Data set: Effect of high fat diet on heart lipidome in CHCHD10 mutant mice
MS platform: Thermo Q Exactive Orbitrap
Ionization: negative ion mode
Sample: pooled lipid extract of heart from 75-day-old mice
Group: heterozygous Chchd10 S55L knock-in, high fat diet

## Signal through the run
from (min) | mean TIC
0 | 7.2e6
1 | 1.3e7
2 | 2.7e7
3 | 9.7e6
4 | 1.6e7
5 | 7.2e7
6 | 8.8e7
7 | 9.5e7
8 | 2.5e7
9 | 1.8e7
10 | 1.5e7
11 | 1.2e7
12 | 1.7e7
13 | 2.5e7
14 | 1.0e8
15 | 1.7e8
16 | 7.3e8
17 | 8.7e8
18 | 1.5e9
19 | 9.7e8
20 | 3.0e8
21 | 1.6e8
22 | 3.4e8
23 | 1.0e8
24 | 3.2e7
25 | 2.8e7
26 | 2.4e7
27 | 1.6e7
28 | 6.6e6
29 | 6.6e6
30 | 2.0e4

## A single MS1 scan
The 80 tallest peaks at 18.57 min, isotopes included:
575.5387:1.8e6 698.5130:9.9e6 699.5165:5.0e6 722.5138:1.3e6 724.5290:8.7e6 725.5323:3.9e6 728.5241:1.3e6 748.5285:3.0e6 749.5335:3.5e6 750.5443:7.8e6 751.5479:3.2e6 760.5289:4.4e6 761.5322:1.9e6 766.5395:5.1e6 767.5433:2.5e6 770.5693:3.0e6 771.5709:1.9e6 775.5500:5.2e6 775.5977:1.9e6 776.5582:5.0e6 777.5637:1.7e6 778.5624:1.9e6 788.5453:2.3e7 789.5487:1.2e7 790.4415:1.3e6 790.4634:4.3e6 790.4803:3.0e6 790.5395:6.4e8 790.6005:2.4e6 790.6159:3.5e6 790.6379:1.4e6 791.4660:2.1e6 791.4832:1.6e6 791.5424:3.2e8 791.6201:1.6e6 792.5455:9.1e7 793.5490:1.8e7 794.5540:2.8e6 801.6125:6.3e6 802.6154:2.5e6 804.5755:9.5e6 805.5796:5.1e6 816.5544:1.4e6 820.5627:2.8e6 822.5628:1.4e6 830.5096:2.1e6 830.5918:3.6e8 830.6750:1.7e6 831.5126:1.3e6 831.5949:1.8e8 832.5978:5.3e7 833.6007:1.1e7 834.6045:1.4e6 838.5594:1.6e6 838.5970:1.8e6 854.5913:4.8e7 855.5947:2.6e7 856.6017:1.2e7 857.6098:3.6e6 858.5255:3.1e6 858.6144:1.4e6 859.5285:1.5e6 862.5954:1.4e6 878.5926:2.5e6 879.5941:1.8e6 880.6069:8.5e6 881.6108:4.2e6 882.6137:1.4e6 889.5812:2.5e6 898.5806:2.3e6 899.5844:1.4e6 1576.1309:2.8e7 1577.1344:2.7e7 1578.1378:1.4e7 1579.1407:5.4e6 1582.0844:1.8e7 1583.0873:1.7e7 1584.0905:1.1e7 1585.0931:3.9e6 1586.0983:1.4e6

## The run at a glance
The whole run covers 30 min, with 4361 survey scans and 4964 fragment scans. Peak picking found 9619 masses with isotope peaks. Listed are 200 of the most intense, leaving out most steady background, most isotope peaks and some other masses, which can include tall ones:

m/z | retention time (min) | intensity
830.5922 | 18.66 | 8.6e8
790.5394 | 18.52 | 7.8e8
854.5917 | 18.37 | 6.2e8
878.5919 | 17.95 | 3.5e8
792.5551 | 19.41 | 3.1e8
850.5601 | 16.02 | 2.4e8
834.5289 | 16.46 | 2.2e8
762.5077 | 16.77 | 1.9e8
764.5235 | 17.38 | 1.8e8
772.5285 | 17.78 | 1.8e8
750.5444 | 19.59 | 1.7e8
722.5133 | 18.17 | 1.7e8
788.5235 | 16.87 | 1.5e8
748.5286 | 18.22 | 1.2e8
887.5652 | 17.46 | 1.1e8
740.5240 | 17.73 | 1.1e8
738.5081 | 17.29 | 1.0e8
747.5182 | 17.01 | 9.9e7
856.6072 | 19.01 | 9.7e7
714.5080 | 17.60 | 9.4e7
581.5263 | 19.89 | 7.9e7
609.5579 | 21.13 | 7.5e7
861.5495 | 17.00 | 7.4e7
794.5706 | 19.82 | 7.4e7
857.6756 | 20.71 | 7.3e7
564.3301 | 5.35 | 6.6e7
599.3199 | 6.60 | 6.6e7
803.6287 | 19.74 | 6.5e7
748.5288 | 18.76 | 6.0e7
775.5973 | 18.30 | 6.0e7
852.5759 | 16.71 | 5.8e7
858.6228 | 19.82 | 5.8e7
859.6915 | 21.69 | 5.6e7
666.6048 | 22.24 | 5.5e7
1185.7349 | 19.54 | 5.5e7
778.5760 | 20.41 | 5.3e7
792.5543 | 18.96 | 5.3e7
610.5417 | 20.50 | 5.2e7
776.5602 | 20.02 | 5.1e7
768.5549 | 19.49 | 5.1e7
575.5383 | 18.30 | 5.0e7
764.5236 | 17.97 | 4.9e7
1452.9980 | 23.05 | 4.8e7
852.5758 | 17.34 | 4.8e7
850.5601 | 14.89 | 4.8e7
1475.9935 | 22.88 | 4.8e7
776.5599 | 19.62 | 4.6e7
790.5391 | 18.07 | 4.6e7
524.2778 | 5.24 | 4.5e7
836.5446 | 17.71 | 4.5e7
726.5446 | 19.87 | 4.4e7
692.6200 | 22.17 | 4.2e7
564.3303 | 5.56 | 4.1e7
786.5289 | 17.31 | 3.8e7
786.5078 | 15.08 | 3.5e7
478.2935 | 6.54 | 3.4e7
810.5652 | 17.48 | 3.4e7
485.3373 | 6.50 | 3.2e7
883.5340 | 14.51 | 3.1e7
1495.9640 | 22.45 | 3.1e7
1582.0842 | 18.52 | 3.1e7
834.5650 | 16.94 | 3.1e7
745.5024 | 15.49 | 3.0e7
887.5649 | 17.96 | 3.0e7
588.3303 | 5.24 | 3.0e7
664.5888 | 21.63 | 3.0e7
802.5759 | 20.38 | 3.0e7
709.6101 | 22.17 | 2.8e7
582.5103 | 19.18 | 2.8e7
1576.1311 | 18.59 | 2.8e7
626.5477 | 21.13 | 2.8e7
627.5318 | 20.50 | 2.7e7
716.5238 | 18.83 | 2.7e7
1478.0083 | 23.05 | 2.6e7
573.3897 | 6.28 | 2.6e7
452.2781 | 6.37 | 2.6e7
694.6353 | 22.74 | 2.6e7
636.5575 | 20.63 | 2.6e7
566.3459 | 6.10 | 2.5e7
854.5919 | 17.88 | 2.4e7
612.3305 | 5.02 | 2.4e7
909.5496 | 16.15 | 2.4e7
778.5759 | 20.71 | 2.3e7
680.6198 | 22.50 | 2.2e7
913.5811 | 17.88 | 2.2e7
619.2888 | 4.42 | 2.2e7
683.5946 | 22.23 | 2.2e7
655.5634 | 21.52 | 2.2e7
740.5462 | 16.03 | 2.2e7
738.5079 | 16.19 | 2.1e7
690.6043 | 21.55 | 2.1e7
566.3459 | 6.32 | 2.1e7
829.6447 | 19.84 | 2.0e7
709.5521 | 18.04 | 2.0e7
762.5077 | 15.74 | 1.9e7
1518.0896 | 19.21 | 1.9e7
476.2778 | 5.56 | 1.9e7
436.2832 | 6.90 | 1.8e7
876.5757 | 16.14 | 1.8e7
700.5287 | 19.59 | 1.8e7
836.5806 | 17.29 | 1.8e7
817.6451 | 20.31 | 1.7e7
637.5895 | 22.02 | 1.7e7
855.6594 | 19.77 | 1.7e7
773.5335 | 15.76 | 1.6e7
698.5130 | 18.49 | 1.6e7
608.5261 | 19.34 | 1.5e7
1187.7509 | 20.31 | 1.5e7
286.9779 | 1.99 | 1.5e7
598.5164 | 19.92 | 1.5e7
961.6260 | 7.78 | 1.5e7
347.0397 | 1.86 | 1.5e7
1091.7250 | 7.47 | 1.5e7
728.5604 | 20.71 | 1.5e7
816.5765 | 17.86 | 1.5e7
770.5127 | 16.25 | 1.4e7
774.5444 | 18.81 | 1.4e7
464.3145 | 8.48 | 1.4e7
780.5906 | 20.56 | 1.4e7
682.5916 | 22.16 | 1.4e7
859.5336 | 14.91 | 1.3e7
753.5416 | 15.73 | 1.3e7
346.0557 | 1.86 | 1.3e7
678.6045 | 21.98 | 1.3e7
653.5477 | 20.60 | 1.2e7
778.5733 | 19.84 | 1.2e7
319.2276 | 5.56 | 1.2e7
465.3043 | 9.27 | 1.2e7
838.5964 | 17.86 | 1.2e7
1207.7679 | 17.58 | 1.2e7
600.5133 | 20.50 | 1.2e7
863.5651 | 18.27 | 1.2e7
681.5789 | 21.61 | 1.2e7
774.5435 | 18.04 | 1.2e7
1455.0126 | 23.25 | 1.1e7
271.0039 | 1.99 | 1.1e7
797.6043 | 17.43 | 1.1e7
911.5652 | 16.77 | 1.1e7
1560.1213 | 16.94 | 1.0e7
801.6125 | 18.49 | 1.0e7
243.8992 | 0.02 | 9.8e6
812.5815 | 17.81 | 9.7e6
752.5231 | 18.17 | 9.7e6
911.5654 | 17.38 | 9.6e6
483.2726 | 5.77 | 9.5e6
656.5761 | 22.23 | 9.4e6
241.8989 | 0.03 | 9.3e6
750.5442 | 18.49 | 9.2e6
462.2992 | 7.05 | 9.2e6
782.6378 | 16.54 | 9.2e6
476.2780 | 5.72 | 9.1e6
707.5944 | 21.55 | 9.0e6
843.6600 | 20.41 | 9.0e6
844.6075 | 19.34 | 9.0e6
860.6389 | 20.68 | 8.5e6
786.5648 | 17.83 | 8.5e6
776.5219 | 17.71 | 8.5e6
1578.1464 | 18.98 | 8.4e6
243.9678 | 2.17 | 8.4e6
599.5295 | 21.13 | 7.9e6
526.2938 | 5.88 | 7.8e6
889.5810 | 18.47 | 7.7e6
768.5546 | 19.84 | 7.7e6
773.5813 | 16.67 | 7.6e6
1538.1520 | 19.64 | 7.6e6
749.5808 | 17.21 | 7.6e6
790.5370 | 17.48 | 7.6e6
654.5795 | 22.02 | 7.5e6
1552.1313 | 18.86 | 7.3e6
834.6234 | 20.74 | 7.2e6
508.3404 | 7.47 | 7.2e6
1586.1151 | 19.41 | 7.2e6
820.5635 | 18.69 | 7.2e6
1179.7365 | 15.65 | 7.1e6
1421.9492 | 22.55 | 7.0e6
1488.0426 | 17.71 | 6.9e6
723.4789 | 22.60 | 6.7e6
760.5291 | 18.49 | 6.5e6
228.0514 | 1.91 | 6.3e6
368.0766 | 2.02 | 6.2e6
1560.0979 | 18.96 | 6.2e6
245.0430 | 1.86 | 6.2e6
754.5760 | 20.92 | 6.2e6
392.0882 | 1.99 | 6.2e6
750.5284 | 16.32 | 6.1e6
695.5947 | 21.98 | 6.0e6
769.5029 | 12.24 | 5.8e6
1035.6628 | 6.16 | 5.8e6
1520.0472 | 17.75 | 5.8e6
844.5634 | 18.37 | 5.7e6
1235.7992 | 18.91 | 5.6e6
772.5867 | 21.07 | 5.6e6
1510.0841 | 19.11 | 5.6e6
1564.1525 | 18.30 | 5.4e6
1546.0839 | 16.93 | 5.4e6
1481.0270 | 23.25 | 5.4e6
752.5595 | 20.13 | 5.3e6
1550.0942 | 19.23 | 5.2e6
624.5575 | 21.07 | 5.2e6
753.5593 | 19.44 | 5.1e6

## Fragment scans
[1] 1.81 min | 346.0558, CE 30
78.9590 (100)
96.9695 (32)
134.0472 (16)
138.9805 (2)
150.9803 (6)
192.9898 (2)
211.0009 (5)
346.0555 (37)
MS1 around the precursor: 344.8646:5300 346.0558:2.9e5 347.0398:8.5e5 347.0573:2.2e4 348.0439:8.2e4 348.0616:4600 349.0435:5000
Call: Neutral formula C10H14N5O7P ([M-H]-); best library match adenosine 5'-monophosphate, SMILES Nc1ncnc2c1ncn2C1OC(COP(=O)(O)O)C(O)C1O. Alternative with the same formula: 3'-AMP (Nc1ncnc2c1ncn2C1OC(CO)C(OP(=O)(O)O)C1O). (Nucleosides, nucleotides, and analogues > Purine nucleotides).
Fragment ions: 78.9590 = O3P- | 96.9695 = H2O4P- | 134.0472 = C5H4N5- | 138.9805 = C2H4O5P- | 150.9803 = C3H4O5P- | 192.9898 = C5H6O6P- | 211.0009 = C5H8O7P- | 346.0555 = C10H13N5O7P- precursor

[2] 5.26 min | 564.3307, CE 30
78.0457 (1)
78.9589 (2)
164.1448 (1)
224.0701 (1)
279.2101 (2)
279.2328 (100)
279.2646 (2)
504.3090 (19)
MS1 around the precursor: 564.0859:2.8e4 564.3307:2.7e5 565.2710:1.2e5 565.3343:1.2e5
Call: LPC 18:2, C26H50NO7P, [M+HCOO]-; lysophosphatidylcholine by its class-specific fragments. Double-bond position and branching are not determined.
Fragment ions: 279.2328 = C18H31O2- | 504.3090 = C25H47NO7P- (loss of C2H4O2)

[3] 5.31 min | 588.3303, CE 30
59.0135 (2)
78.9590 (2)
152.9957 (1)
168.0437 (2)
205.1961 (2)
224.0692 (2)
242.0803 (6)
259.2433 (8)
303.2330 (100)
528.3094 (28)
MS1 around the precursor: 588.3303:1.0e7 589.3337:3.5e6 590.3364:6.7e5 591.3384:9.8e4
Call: Lipid: LPC 20:4 (C28H50NO7P, [M+HCOO]-).
Fragment ions: 242.0803 = C7H17NO6P- | 259.2433 = C19H31- | 303.2330 = C20H31O2- | 528.3094 = C27H47NO7P- (loss of C2H4O2)

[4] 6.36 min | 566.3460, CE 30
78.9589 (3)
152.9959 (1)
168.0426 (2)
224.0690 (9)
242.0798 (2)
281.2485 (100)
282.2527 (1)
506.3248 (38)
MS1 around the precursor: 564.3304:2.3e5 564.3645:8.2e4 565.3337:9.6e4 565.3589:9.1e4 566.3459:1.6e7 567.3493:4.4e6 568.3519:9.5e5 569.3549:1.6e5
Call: lysophosphatidylcholine; LPC 18:1; C26H52NO7P; [M+HCOO]-.
Fragment ions: 224.0690 = C7H15NO5P- | 281.2485 = C18H33O2- | 506.3248 = C25H49NO7P- (loss of C2H4O2)

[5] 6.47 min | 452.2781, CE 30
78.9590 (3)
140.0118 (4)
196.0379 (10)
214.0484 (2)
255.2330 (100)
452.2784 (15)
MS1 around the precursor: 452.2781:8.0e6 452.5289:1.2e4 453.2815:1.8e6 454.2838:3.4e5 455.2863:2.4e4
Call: Lipid: LPE 16:0 (C21H44NO7P, [M-H]-).
Fragment ions: 196.0379 = C5H11NO5P- | 255.2330 = C16H31O2- | 452.2784 = C21H43NO7P- precursor

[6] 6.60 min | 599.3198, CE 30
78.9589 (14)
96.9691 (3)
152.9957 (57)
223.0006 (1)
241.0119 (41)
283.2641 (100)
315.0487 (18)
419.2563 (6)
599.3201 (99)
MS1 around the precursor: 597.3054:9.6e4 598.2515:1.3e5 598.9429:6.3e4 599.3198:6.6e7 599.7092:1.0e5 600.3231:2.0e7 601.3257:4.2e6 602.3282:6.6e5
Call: [M-H]- of LPI 18:0, C27H53O12P (rule-based lipid annotation).
Fragment ions: 78.9589 = O3P- | 152.9957 = C3H6O5P- | 241.0119 = C6H10O8P- | 283.2641 = C18H35O2- | 315.0487 = C9H16O10P- | 419.2563 = C21H40O6P- | 599.3201 = C27H52O12P- precursor

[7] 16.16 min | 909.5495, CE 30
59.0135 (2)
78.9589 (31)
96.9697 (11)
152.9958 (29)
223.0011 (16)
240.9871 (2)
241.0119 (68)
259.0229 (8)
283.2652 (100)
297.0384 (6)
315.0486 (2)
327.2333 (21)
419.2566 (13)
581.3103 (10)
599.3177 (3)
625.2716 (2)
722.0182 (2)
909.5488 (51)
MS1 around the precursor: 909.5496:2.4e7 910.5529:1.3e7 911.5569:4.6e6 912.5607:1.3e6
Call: Lipid: PI 18:0_22:6 (C49H83O13P, [M-H]-).
Fragment ions: 78.9589 = O3P- | 96.9697 = H2O4P- | 152.9958 = C3H6O5P- | 223.0011 = C6H8O7P- | 241.0119 = C6H10O8P- | 259.0229 = C6H12O9P- | 283.2652 = C18H35O2- | 297.0384 = C9H14O9P- | 327.2333 = C22H31O2- | 419.2566 = C21H40O6P- | 581.3103 = C27H50O11P- | 909.5488 = C49H82O13P- precursor

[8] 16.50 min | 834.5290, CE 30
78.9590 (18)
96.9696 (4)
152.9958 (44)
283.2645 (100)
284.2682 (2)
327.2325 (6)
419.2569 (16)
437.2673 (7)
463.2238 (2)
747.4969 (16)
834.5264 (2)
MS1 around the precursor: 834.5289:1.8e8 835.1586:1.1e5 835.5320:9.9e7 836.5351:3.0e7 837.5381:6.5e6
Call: phosphatidylserine; PS 18:0_22:6; C46H78NO10P; [M-H]-. Double-bond positions are not determined.
Fragment ions: 78.9590 = O3P- | 96.9696 = H2O4P- | 152.9958 = C3H6O5P- | 283.2645 = C18H35O2- | 327.2325 = C22H31O2- | 419.2569 = C21H40O6P- | 437.2673 = C21H42O7P- | 747.4969 = C43H72O8P- (loss of C3H5NO2) | 834.5264 = C46H77NO10P- precursor

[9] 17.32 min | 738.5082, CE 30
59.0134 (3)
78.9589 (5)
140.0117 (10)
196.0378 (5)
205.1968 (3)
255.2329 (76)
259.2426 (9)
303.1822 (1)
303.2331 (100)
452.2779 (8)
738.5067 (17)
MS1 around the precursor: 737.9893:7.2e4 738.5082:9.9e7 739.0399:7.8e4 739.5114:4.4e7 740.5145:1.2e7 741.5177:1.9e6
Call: [M-H]- of PE 16:0_20:4, C41H74NO8P (rule-based lipid annotation).
Fragment ions: 78.9589 = O3P- | 140.0117 = C2H7NO4P- | 196.0378 = C5H11NO5P- | 255.2329 = C16H31O2- | 259.2426 = C19H31- | 303.2331 = C20H31O2- | 452.2779 = C21H43NO7P- | 738.5067 = C41H73NO8P- precursor

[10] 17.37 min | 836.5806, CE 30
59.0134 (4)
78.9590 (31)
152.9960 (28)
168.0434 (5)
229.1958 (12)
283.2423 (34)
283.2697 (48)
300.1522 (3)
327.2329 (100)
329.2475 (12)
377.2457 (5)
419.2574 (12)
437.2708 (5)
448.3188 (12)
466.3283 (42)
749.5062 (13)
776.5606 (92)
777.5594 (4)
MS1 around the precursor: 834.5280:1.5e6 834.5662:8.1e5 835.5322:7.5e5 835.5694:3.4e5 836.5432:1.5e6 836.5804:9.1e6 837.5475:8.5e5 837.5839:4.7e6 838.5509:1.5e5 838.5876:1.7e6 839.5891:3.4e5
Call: Tentatively the lipid PC O-38:6 (C46H82NO7P, [M+HCOO]-). (p = 0.68).
Fragment ions: 78.9590 = O3P- | 152.9960 = C3H6O5P- | 168.0434 = C4H11NO4P- | 229.1958 = C17H25- | 283.2423 = C21H31- | 327.2329 = C22H31O2- | 329.2475 = C22H33O2- | 377.2457 = C19H38O5P- | 419.2574 = C21H40O6P- | 437.2708 = C28H37O4- | 448.3188 = C23H47NO5P- | 776.5606 = C45H79NO7P- (loss of C2H4O2)

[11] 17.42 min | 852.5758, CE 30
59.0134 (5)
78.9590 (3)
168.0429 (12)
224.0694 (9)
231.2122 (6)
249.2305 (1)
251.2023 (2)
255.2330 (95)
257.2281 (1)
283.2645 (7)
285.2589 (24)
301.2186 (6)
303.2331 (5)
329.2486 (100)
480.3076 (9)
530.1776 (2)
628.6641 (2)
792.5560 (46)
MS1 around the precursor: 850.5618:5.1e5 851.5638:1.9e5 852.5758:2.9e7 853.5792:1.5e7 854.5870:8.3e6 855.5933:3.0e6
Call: [M+HCOO]- of PC 16:0_22:5, C46H82NO8P (rule-based lipid annotation). Double-bond positions are not determined.
Fragment ions: 59.0134 = C2H3O2- | 168.0429 = C4H11NO4P- | 224.0694 = C7H15NO5P- | 231.2122 = C17H27- | 255.2330 = C16H31O2- | 283.2645 = C18H35O2- | 285.2589 = C21H33- | 303.2331 = C20H31O2- | 329.2486 = C22H33O2- | 792.5560 = C45H79NO8P- (loss of C2H4O2)

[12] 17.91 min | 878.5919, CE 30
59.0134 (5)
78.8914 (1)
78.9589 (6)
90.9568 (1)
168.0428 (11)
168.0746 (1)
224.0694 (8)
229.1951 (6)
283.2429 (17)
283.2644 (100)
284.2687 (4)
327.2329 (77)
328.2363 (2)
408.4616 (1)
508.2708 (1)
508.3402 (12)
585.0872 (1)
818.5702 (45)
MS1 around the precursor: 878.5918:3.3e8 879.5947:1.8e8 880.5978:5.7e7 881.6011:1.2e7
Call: Level 3: PC 18:0_22:6 | C48H84NO8P | [M+HCOO]-.
Fragment ions: 59.0134 = C2H3O2- | 78.9589 = O3P- | 168.0428 = C4H11NO4P- | 224.0694 = C7H15NO5P- | 283.2429 = C21H31- | 283.2644 = C18H35O2- | 327.2329 = C22H31O2- | 508.3402 = C25H51NO7P- | 818.5702 = C47H81NO8P- (loss of C2H4O2)

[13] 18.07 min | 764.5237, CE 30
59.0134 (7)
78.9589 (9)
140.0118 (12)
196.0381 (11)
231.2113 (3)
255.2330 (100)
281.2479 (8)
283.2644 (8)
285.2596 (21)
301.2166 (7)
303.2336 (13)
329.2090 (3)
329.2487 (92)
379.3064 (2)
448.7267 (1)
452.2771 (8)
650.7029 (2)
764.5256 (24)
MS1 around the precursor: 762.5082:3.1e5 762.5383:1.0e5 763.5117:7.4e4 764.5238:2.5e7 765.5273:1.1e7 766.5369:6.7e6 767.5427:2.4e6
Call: Fragments are those of a phosphatidylethanolamine. Mass fits PE 16:0_22:5, C43H76NO8P, as [M-H]-. Chain lengths come from the fragments; sn-positions and double-bond positions are open.
Fragment ions: 59.0134 = C2H3O2- | 78.9589 = O3P- | 140.0118 = C2H7NO4P- | 196.0381 = C5H11NO5P- | 255.2330 = C16H31O2- | 281.2479 = C18H33O2- | 283.2644 = C18H35O2- | 285.2596 = C21H33- | 301.2166 = C20H29O2- | 303.2336 = C20H31O2- | 329.2487 = C22H33O2- | 452.2771 = C21H43NO7P- | 764.5256 = C43H75NO8P- precursor

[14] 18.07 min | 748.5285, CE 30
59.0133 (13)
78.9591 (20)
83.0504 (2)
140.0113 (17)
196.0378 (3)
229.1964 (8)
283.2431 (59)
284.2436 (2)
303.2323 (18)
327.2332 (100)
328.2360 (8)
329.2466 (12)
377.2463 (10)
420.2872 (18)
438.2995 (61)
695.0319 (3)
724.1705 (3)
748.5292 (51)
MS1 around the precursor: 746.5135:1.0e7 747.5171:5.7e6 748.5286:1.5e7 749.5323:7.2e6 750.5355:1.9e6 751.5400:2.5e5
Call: C43H76NO7P, [M-H]-: PE O-38:6 or an isomer (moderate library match). Class: ether phosphatidylethanolamine.
Fragment ions: 229.1964 = C17H25- | 283.2431 = C21H31- | 327.2332 = C22H31O2- | 420.2872 = C21H43NO5P- | 438.2995 = C21H45NO6P- | 748.5292 = C43H75NO7P- precursor

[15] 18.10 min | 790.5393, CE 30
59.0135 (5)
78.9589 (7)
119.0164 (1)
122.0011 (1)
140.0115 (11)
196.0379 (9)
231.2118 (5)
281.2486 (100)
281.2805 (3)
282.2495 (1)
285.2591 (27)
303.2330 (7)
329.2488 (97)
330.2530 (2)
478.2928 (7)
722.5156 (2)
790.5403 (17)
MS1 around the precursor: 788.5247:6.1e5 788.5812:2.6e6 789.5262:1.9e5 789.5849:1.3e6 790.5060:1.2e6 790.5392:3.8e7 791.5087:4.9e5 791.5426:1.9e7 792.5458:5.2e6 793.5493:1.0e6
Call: PE 18:1_22:5, C45H78NO8P, [M-H]-; phosphatidylethanolamine by its class-specific fragments.
Fragment ions: 59.0135 = C2H3O2- | 78.9589 = O3P- | 140.0115 = C2H7NO4P- | 196.0379 = C5H11NO5P- | 231.2118 = C17H27- | 281.2486 = C18H33O2- | 285.2591 = C21H33- | 303.2330 = C20H31O2- | 329.2488 = C22H33O2- | 478.2928 = C23H45NO7P- | 790.5403 = C45H77NO8P- precursor

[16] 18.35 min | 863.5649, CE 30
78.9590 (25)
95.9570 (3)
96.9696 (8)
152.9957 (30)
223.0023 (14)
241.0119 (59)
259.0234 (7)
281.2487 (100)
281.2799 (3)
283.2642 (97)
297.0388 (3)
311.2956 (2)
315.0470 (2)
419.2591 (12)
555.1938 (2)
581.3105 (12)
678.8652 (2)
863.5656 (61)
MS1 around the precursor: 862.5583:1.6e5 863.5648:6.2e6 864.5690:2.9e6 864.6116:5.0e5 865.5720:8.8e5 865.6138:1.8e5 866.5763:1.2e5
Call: PI 18:0_18:1, C45H85O13P, [M-H]-; phosphatidylinositol by its class-specific fragments.
Fragment ions: 78.9590 = O3P- | 96.9696 = H2O4P- | 152.9957 = C3H6O5P- | 241.0119 = C6H10O8P- | 281.2487 = C18H33O2- | 283.2642 = C18H35O2- | 419.2591 = C28H35O3- | 581.3105 = C27H50O11P- | 863.5656 = C45H84O13P- precursor

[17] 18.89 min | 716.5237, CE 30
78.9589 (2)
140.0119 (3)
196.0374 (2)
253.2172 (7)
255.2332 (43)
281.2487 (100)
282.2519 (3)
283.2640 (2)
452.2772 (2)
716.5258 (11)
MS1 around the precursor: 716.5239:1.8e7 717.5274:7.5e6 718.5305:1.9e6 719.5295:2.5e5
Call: PE 16:0_18:1, C39H76NO8P, [M-H]-; phosphatidylethanolamine by its class-specific fragments. Chain lengths come from the fragments; sn-positions and double-bond positions are open.
Fragment ions: 253.2172 = C16H29O2- | 255.2332 = C16H31O2- | 281.2487 = C18H33O2- | 716.5258 = C39H75NO8P- precursor

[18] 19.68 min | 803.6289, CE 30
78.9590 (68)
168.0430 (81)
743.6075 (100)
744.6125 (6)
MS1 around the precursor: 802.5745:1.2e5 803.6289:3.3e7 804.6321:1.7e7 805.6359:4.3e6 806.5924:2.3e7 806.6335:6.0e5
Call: [M+HCOO]- of SM 38:1;O2, C43H87N2O6P. (p = 0.90).
Fragment ions: 78.9590 = O3P- | 168.0430 = C4H11NO4P- | 743.6075 = C42H84N2O6P- (loss of C2H4O2)

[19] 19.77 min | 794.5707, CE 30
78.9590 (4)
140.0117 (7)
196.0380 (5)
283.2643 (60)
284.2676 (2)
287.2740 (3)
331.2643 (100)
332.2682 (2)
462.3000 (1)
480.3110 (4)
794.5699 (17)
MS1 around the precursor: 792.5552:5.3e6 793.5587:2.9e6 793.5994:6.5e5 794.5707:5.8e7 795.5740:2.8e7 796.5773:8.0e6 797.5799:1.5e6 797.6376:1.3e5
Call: phosphatidylethanolamine; PE 18:0_22:4; C45H82NO8P; [M-H]-.
Fragment ions: 140.0117 = C2H7NO4P- | 196.0380 = C5H11NO5P- | 283.2643 = C18H35O2- | 331.2643 = C22H35O2- | 480.3110 = C23H47NO7P- | 794.5699 = C45H81NO8P- precursor

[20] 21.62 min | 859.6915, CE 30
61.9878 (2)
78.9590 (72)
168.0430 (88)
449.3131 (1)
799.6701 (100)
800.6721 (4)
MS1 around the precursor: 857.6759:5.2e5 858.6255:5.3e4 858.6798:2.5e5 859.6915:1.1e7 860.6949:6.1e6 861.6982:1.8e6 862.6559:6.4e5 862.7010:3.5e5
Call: SM 42:1;O2, C47H95N2O6P, [M+HCOO]-; sphingomyelin by its class-specific fragments.
Fragment ions: 78.9590 = O3P- | 168.0430 = C4H11NO4P- | 799.6701 = C46H92N2O6P- (loss of C2H4O2)

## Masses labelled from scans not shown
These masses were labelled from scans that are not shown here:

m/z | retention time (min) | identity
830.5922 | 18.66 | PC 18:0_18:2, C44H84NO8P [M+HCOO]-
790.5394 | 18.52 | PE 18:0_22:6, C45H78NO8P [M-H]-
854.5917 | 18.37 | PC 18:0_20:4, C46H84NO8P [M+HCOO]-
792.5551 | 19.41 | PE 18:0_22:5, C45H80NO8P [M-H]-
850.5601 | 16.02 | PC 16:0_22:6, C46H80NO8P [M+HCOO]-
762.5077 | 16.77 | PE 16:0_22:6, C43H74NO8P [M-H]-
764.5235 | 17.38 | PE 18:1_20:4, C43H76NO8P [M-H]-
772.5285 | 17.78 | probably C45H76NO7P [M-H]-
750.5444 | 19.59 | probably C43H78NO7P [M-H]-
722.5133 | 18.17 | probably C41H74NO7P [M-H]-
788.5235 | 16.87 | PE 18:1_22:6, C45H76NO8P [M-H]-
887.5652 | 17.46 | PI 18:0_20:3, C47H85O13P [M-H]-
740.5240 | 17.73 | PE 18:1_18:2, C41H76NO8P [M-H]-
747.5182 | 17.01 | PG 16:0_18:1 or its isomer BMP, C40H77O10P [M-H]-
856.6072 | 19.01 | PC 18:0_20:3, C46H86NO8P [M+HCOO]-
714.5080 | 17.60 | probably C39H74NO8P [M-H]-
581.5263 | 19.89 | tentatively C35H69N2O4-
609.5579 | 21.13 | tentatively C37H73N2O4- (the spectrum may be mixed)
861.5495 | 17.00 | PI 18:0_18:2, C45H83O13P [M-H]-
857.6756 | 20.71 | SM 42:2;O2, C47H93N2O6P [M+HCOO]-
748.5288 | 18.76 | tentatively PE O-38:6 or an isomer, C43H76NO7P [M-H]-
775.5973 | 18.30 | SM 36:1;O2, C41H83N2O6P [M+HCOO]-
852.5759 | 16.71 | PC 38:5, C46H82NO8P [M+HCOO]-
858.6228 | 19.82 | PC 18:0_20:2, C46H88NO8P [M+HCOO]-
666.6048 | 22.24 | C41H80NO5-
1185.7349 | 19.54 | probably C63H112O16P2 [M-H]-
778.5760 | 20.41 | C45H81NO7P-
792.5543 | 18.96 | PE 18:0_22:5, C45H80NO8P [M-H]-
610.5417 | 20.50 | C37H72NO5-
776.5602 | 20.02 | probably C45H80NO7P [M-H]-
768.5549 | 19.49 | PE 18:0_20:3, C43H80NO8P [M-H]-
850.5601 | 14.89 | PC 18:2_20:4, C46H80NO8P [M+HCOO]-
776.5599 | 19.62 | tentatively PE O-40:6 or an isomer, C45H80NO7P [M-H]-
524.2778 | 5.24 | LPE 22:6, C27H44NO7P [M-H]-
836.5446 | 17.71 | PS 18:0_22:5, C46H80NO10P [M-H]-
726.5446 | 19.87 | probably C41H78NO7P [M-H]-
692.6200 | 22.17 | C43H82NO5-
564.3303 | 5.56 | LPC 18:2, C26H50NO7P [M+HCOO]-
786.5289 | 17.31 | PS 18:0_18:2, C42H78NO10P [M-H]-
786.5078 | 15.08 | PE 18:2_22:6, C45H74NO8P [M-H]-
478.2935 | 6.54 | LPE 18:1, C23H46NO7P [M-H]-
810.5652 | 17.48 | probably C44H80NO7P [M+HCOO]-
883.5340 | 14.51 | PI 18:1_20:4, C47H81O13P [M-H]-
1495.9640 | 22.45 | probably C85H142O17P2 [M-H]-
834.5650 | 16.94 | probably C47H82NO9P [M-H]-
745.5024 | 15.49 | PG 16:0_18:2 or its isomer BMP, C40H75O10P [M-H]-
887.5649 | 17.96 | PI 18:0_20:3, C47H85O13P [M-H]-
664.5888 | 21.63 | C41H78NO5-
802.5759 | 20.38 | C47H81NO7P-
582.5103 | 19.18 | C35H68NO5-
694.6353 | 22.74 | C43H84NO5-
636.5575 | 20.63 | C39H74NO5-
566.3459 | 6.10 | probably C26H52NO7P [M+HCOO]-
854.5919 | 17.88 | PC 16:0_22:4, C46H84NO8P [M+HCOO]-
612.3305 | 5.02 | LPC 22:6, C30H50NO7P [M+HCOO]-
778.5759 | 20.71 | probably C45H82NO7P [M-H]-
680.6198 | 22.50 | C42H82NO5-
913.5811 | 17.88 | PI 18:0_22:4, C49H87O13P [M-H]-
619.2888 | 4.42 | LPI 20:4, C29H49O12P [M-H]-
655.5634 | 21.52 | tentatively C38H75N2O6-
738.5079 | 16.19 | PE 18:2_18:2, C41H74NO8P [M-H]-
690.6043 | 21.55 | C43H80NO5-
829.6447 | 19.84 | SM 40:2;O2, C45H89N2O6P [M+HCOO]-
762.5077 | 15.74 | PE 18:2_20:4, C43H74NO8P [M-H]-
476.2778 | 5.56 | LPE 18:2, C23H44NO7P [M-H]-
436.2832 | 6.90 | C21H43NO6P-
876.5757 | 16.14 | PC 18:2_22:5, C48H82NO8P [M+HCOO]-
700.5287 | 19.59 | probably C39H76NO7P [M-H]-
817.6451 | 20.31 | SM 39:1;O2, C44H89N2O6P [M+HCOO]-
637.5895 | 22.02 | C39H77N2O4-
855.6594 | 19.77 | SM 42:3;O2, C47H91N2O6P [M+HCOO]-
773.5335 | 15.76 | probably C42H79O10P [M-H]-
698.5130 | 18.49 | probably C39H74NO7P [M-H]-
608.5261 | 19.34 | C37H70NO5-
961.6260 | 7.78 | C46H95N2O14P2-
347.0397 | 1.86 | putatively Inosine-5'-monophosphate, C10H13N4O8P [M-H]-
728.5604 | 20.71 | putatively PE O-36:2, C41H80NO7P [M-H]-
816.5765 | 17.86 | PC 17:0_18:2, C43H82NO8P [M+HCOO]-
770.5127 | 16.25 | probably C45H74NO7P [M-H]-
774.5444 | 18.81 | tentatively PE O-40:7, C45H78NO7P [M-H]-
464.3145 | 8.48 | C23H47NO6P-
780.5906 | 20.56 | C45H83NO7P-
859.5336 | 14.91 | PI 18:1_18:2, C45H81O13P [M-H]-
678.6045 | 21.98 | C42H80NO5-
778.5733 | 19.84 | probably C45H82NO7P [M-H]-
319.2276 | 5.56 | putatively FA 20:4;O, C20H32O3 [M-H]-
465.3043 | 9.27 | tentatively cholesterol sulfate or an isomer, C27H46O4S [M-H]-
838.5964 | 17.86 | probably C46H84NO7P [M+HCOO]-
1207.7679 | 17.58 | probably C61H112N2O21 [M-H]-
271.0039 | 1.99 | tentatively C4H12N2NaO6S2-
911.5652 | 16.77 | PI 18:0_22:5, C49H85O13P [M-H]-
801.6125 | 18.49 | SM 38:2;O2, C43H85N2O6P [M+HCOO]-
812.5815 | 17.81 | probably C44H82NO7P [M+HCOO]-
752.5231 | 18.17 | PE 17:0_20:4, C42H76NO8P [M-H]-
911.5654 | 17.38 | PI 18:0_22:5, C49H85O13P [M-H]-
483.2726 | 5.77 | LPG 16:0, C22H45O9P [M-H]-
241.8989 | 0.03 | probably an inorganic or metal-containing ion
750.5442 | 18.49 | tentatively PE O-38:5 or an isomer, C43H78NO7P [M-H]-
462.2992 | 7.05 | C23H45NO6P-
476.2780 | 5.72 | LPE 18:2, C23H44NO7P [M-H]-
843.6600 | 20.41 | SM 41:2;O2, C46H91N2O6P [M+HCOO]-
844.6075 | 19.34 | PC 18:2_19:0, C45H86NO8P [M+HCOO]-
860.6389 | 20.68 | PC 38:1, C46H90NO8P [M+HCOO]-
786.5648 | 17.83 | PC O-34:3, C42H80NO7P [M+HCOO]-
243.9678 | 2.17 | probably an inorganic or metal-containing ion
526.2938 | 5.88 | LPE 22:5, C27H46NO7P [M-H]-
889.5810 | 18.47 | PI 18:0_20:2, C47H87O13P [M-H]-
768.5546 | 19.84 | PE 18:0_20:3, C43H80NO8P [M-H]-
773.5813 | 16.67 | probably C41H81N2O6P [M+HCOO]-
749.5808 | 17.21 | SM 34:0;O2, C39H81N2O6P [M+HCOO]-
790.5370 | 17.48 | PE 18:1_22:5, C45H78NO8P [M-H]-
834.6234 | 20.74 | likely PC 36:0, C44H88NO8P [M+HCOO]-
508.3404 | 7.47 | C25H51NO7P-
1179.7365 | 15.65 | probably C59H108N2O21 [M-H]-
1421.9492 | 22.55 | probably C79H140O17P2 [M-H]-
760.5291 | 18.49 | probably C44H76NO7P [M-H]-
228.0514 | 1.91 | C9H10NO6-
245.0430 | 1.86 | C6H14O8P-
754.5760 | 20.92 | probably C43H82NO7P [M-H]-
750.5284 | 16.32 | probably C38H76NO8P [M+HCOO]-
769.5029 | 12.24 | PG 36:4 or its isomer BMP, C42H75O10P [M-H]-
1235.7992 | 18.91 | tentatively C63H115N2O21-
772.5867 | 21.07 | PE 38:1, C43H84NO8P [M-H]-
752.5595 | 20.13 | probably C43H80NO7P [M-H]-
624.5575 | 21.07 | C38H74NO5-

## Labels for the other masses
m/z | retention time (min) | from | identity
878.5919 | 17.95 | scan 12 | PC 18:0_22:6, C48H84NO8P [M+HCOO]-
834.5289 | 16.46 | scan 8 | PS 18:0_22:6, C46H78NO10P [M-H]-
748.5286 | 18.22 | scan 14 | tentatively PE O-38:6 or an isomer, C43H76NO7P [M-H]-
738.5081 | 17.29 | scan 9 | PE 16:0_20:4, C41H74NO8P [M-H]-
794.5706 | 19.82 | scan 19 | PE 18:0_22:4, C45H82NO8P [M-H]-
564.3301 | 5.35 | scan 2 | LPC 18:2, C26H50NO7P [M+HCOO]-
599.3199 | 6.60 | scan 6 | LPI 18:0, C27H53O12P [M-H]-
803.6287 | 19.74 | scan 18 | SM 38:1;O2, C43H87N2O6P [M+HCOO]-
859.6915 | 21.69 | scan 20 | SM 42:1;O2, C47H95N2O6P [M+HCOO]-
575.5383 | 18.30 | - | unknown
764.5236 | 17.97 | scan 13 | PE 16:0_22:5, C43H76NO8P [M-H]-
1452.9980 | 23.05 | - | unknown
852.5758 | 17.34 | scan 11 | PC 16:0_22:5, C46H82NO8P [M+HCOO]-
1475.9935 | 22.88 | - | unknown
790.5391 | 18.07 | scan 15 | PE 18:1_22:5, C45H78NO8P [M-H]-
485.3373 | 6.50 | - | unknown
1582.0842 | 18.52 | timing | probably [2M-H]- of the molecule that gives 790.5394 (PE 18:0_22:6)
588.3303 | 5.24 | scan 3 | LPC 20:4, C28H50NO7P [M+HCOO]-
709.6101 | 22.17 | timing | probably [M+NO3]- of the molecule that gives 692.6200 (C42H81NO3)
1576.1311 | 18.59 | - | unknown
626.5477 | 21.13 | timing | probably [M+NO3]- of the molecule that gives 609.5579 (tentatively C36H72N2O2)
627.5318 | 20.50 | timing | probably [M+NO3]- of the molecule that gives 610.5417 (C36H71NO3)
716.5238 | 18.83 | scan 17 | PE 16:0_18:1, C39H76NO8P [M-H]-
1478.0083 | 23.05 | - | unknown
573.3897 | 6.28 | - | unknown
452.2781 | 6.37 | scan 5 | LPE 16:0, C21H44NO7P [M-H]-
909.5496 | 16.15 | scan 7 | PI 18:0_22:6, C49H83O13P [M-H]-
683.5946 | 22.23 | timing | probably [M+NO3]- of the molecule that gives 666.6048 (C40H79NO3)
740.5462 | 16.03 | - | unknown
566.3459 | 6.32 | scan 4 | LPC 18:1, C26H52NO7P [M+HCOO]-
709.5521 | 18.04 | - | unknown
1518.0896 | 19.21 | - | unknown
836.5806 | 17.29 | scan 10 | tentatively PC O-38:6, C46H82NO7P [M+HCOO]-
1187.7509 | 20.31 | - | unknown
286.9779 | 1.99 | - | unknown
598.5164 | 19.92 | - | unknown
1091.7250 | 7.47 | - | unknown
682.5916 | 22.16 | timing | probably [M+Cl]- of the molecule that gives 692.6200 (C42H81NO3)
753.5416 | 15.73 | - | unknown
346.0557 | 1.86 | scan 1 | putatively adenosine 5'-monophosphate or an isomer, C10H14N5O7P [M-H]-
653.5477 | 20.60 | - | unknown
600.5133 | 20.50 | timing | probably [M+Cl]- of the molecule that gives 610.5417 (C36H71NO3)
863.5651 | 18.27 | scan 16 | PI 18:0_18:1, C45H85O13P [M-H]-
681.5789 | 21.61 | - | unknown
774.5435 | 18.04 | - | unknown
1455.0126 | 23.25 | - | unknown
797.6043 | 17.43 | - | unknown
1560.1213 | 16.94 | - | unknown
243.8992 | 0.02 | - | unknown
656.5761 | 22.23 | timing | probably [M+Cl]- of the molecule that gives 666.6048 (C40H79NO3)
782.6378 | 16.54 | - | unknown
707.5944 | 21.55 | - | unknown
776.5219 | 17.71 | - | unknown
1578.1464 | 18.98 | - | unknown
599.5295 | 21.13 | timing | probably [M+Cl]- of the molecule that gives 609.5579 (tentatively C36H72N2O2)
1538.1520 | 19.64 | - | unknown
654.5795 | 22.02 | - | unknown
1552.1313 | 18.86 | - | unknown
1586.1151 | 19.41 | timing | probably [2M-H]- of the molecule that gives 792.5551 (PE 18:0_22:5)
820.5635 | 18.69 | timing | probably [M+Cl]- of the molecule that gives 830.5922 (PC 18:0_18:2)
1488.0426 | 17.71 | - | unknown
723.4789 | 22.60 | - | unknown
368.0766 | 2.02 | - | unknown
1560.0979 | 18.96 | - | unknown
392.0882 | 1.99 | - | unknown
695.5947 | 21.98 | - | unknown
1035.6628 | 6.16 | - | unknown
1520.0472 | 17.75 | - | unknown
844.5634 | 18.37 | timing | probably [M+Cl]- of the molecule that gives 854.5917 (PC 18:0_20:4)
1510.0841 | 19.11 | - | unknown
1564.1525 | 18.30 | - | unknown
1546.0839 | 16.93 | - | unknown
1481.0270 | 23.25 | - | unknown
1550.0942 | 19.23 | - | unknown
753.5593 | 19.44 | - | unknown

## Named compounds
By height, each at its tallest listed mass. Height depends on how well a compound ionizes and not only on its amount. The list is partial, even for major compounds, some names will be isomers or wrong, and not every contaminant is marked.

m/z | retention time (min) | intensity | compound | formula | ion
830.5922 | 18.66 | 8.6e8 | PC 18:0_18:2 | C44H84NO8P | [M+HCOO]-
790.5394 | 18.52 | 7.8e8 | PE 18:0_22:6 | C45H78NO8P | [M-H]-
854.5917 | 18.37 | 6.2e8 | PC 18:0_20:4 | C46H84NO8P | [M+HCOO]-
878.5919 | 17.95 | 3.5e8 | PC 18:0_22:6 | C48H84NO8P | [M+HCOO]-
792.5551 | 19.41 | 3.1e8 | PE 18:0_22:5 | C45H80NO8P | [M-H]-
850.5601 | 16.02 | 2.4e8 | PC 16:0_22:6 | C46H80NO8P | [M+HCOO]-
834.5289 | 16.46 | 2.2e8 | PS 18:0_22:6 | C46H78NO10P | [M-H]-
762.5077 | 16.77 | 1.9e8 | PE 16:0_22:6 | C43H74NO8P | [M-H]-
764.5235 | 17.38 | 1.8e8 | PE 18:1_20:4 | C43H76NO8P | [M-H]-
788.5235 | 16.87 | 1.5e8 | PE 18:1_22:6 | C45H76NO8P | [M-H]-
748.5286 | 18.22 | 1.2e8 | tentatively PE O-38:6 or an isomer | C43H76NO7P | [M-H]-
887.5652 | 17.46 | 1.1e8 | PI 18:0_20:3 | C47H85O13P | [M-H]-
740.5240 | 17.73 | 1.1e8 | PE 18:1_18:2 | C41H76NO8P | [M-H]-
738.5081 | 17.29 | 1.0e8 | PE 16:0_20:4 | C41H74NO8P | [M-H]-
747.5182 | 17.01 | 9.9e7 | PG 16:0_18:1 or its isomer BMP | C40H77O10P | [M-H]-
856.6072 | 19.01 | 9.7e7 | PC 18:0_20:3 | C46H86NO8P | [M+HCOO]-
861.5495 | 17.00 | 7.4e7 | PI 18:0_18:2 | C45H83O13P | [M-H]-
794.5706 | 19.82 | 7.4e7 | PE 18:0_22:4 | C45H82NO8P | [M-H]-
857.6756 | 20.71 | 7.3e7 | SM 42:2;O2 | C47H93N2O6P | [M+HCOO]-
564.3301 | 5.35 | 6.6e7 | LPC 18:2 | C26H50NO7P | [M+HCOO]-
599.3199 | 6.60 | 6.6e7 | LPI 18:0 | C27H53O12P | [M-H]-
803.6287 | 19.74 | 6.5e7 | SM 38:1;O2 | C43H87N2O6P | [M+HCOO]-
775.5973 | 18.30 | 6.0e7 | SM 36:1;O2 | C41H83N2O6P | [M+HCOO]-
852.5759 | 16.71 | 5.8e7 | PC 38:5 | C46H82NO8P | [M+HCOO]-
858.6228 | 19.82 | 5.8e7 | PC 18:0_20:2 | C46H88NO8P | [M+HCOO]-
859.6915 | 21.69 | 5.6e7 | SM 42:1;O2 | C47H95N2O6P | [M+HCOO]-
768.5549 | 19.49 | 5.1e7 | PE 18:0_20:3 | C43H80NO8P | [M-H]-
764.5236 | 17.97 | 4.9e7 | PE 16:0_22:5 | C43H76NO8P | [M-H]-
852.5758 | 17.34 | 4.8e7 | PC 16:0_22:5 | C46H82NO8P | [M+HCOO]-
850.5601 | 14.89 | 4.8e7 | PC 18:2_20:4 | C46H80NO8P | [M+HCOO]-
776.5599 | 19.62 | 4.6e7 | tentatively PE O-40:6 or an isomer | C45H80NO7P | [M-H]-
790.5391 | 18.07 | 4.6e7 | PE 18:1_22:5 | C45H78NO8P | [M-H]-
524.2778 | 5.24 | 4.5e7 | LPE 22:6 | C27H44NO7P | [M-H]-
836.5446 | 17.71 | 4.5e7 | PS 18:0_22:5 | C46H80NO10P | [M-H]-
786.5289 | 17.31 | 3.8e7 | PS 18:0_18:2 | C42H78NO10P | [M-H]-
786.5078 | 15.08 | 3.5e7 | PE 18:2_22:6 | C45H74NO8P | [M-H]-
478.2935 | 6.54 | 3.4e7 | LPE 18:1 | C23H46NO7P | [M-H]-
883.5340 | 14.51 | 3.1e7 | PI 18:1_20:4 | C47H81O13P | [M-H]-
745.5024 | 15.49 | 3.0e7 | PG 16:0_18:2 or its isomer BMP | C40H75O10P | [M-H]-
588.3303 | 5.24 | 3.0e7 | LPC 20:4 | C28H50NO7P | [M+HCOO]-
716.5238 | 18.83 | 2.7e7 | PE 16:0_18:1 | C39H76NO8P | [M-H]-
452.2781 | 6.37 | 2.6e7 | LPE 16:0 | C21H44NO7P | [M-H]-
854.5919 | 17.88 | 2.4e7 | PC 16:0_22:4 | C46H84NO8P | [M+HCOO]-
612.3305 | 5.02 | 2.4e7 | LPC 22:6 | C30H50NO7P | [M+HCOO]-
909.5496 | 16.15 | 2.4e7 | PI 18:0_22:6 | C49H83O13P | [M-H]-
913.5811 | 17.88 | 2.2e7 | PI 18:0_22:4 | C49H87O13P | [M-H]-
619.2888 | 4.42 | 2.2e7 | LPI 20:4 | C29H49O12P | [M-H]-
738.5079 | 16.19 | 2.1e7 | PE 18:2_18:2 | C41H74NO8P | [M-H]-
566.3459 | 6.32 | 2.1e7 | LPC 18:1 | C26H52NO7P | [M+HCOO]-
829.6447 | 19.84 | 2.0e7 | SM 40:2;O2 | C45H89N2O6P | [M+HCOO]-
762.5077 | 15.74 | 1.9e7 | PE 18:2_20:4 | C43H74NO8P | [M-H]-
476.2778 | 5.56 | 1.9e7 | LPE 18:2 | C23H44NO7P | [M-H]-
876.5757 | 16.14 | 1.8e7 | PC 18:2_22:5 | C48H82NO8P | [M+HCOO]-
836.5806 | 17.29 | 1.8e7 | tentatively PC O-38:6 | C46H82NO7P | [M+HCOO]-
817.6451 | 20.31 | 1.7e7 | SM 39:1;O2 | C44H89N2O6P | [M+HCOO]-
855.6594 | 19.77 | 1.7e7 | SM 42:3;O2 | C47H91N2O6P | [M+HCOO]-
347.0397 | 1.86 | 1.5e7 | putatively Inosine-5'-monophosphate | C10H13N4O8P | [M-H]-
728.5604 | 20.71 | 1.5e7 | putatively PE O-36:2 | C41H80NO7P | [M-H]-
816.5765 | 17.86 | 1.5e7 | PC 17:0_18:2 | C43H82NO8P | [M+HCOO]-
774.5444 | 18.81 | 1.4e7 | tentatively PE O-40:7 | C45H78NO7P | [M-H]-
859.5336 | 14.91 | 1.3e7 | PI 18:1_18:2 | C45H81O13P | [M-H]-
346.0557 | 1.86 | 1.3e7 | putatively adenosine 5'-monophosphate or an isomer | C10H14N5O7P | [M-H]-
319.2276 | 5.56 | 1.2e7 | putatively FA 20:4;O | C20H32O3 | [M-H]-
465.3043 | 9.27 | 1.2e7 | tentatively cholesterol sulfate or an isomer | C27H46O4S | [M-H]-
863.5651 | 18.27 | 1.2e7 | PI 18:0_18:1 | C45H85O13P | [M-H]-
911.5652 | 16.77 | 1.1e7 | PI 18:0_22:5 | C49H85O13P | [M-H]-
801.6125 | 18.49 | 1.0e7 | SM 38:2;O2 | C43H85N2O6P | [M+HCOO]-
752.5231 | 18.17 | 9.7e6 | PE 17:0_20:4 | C42H76NO8P | [M-H]-
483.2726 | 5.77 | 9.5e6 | LPG 16:0 | C22H45O9P | [M-H]-
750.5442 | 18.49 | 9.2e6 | tentatively PE O-38:5 or an isomer | C43H78NO7P | [M-H]-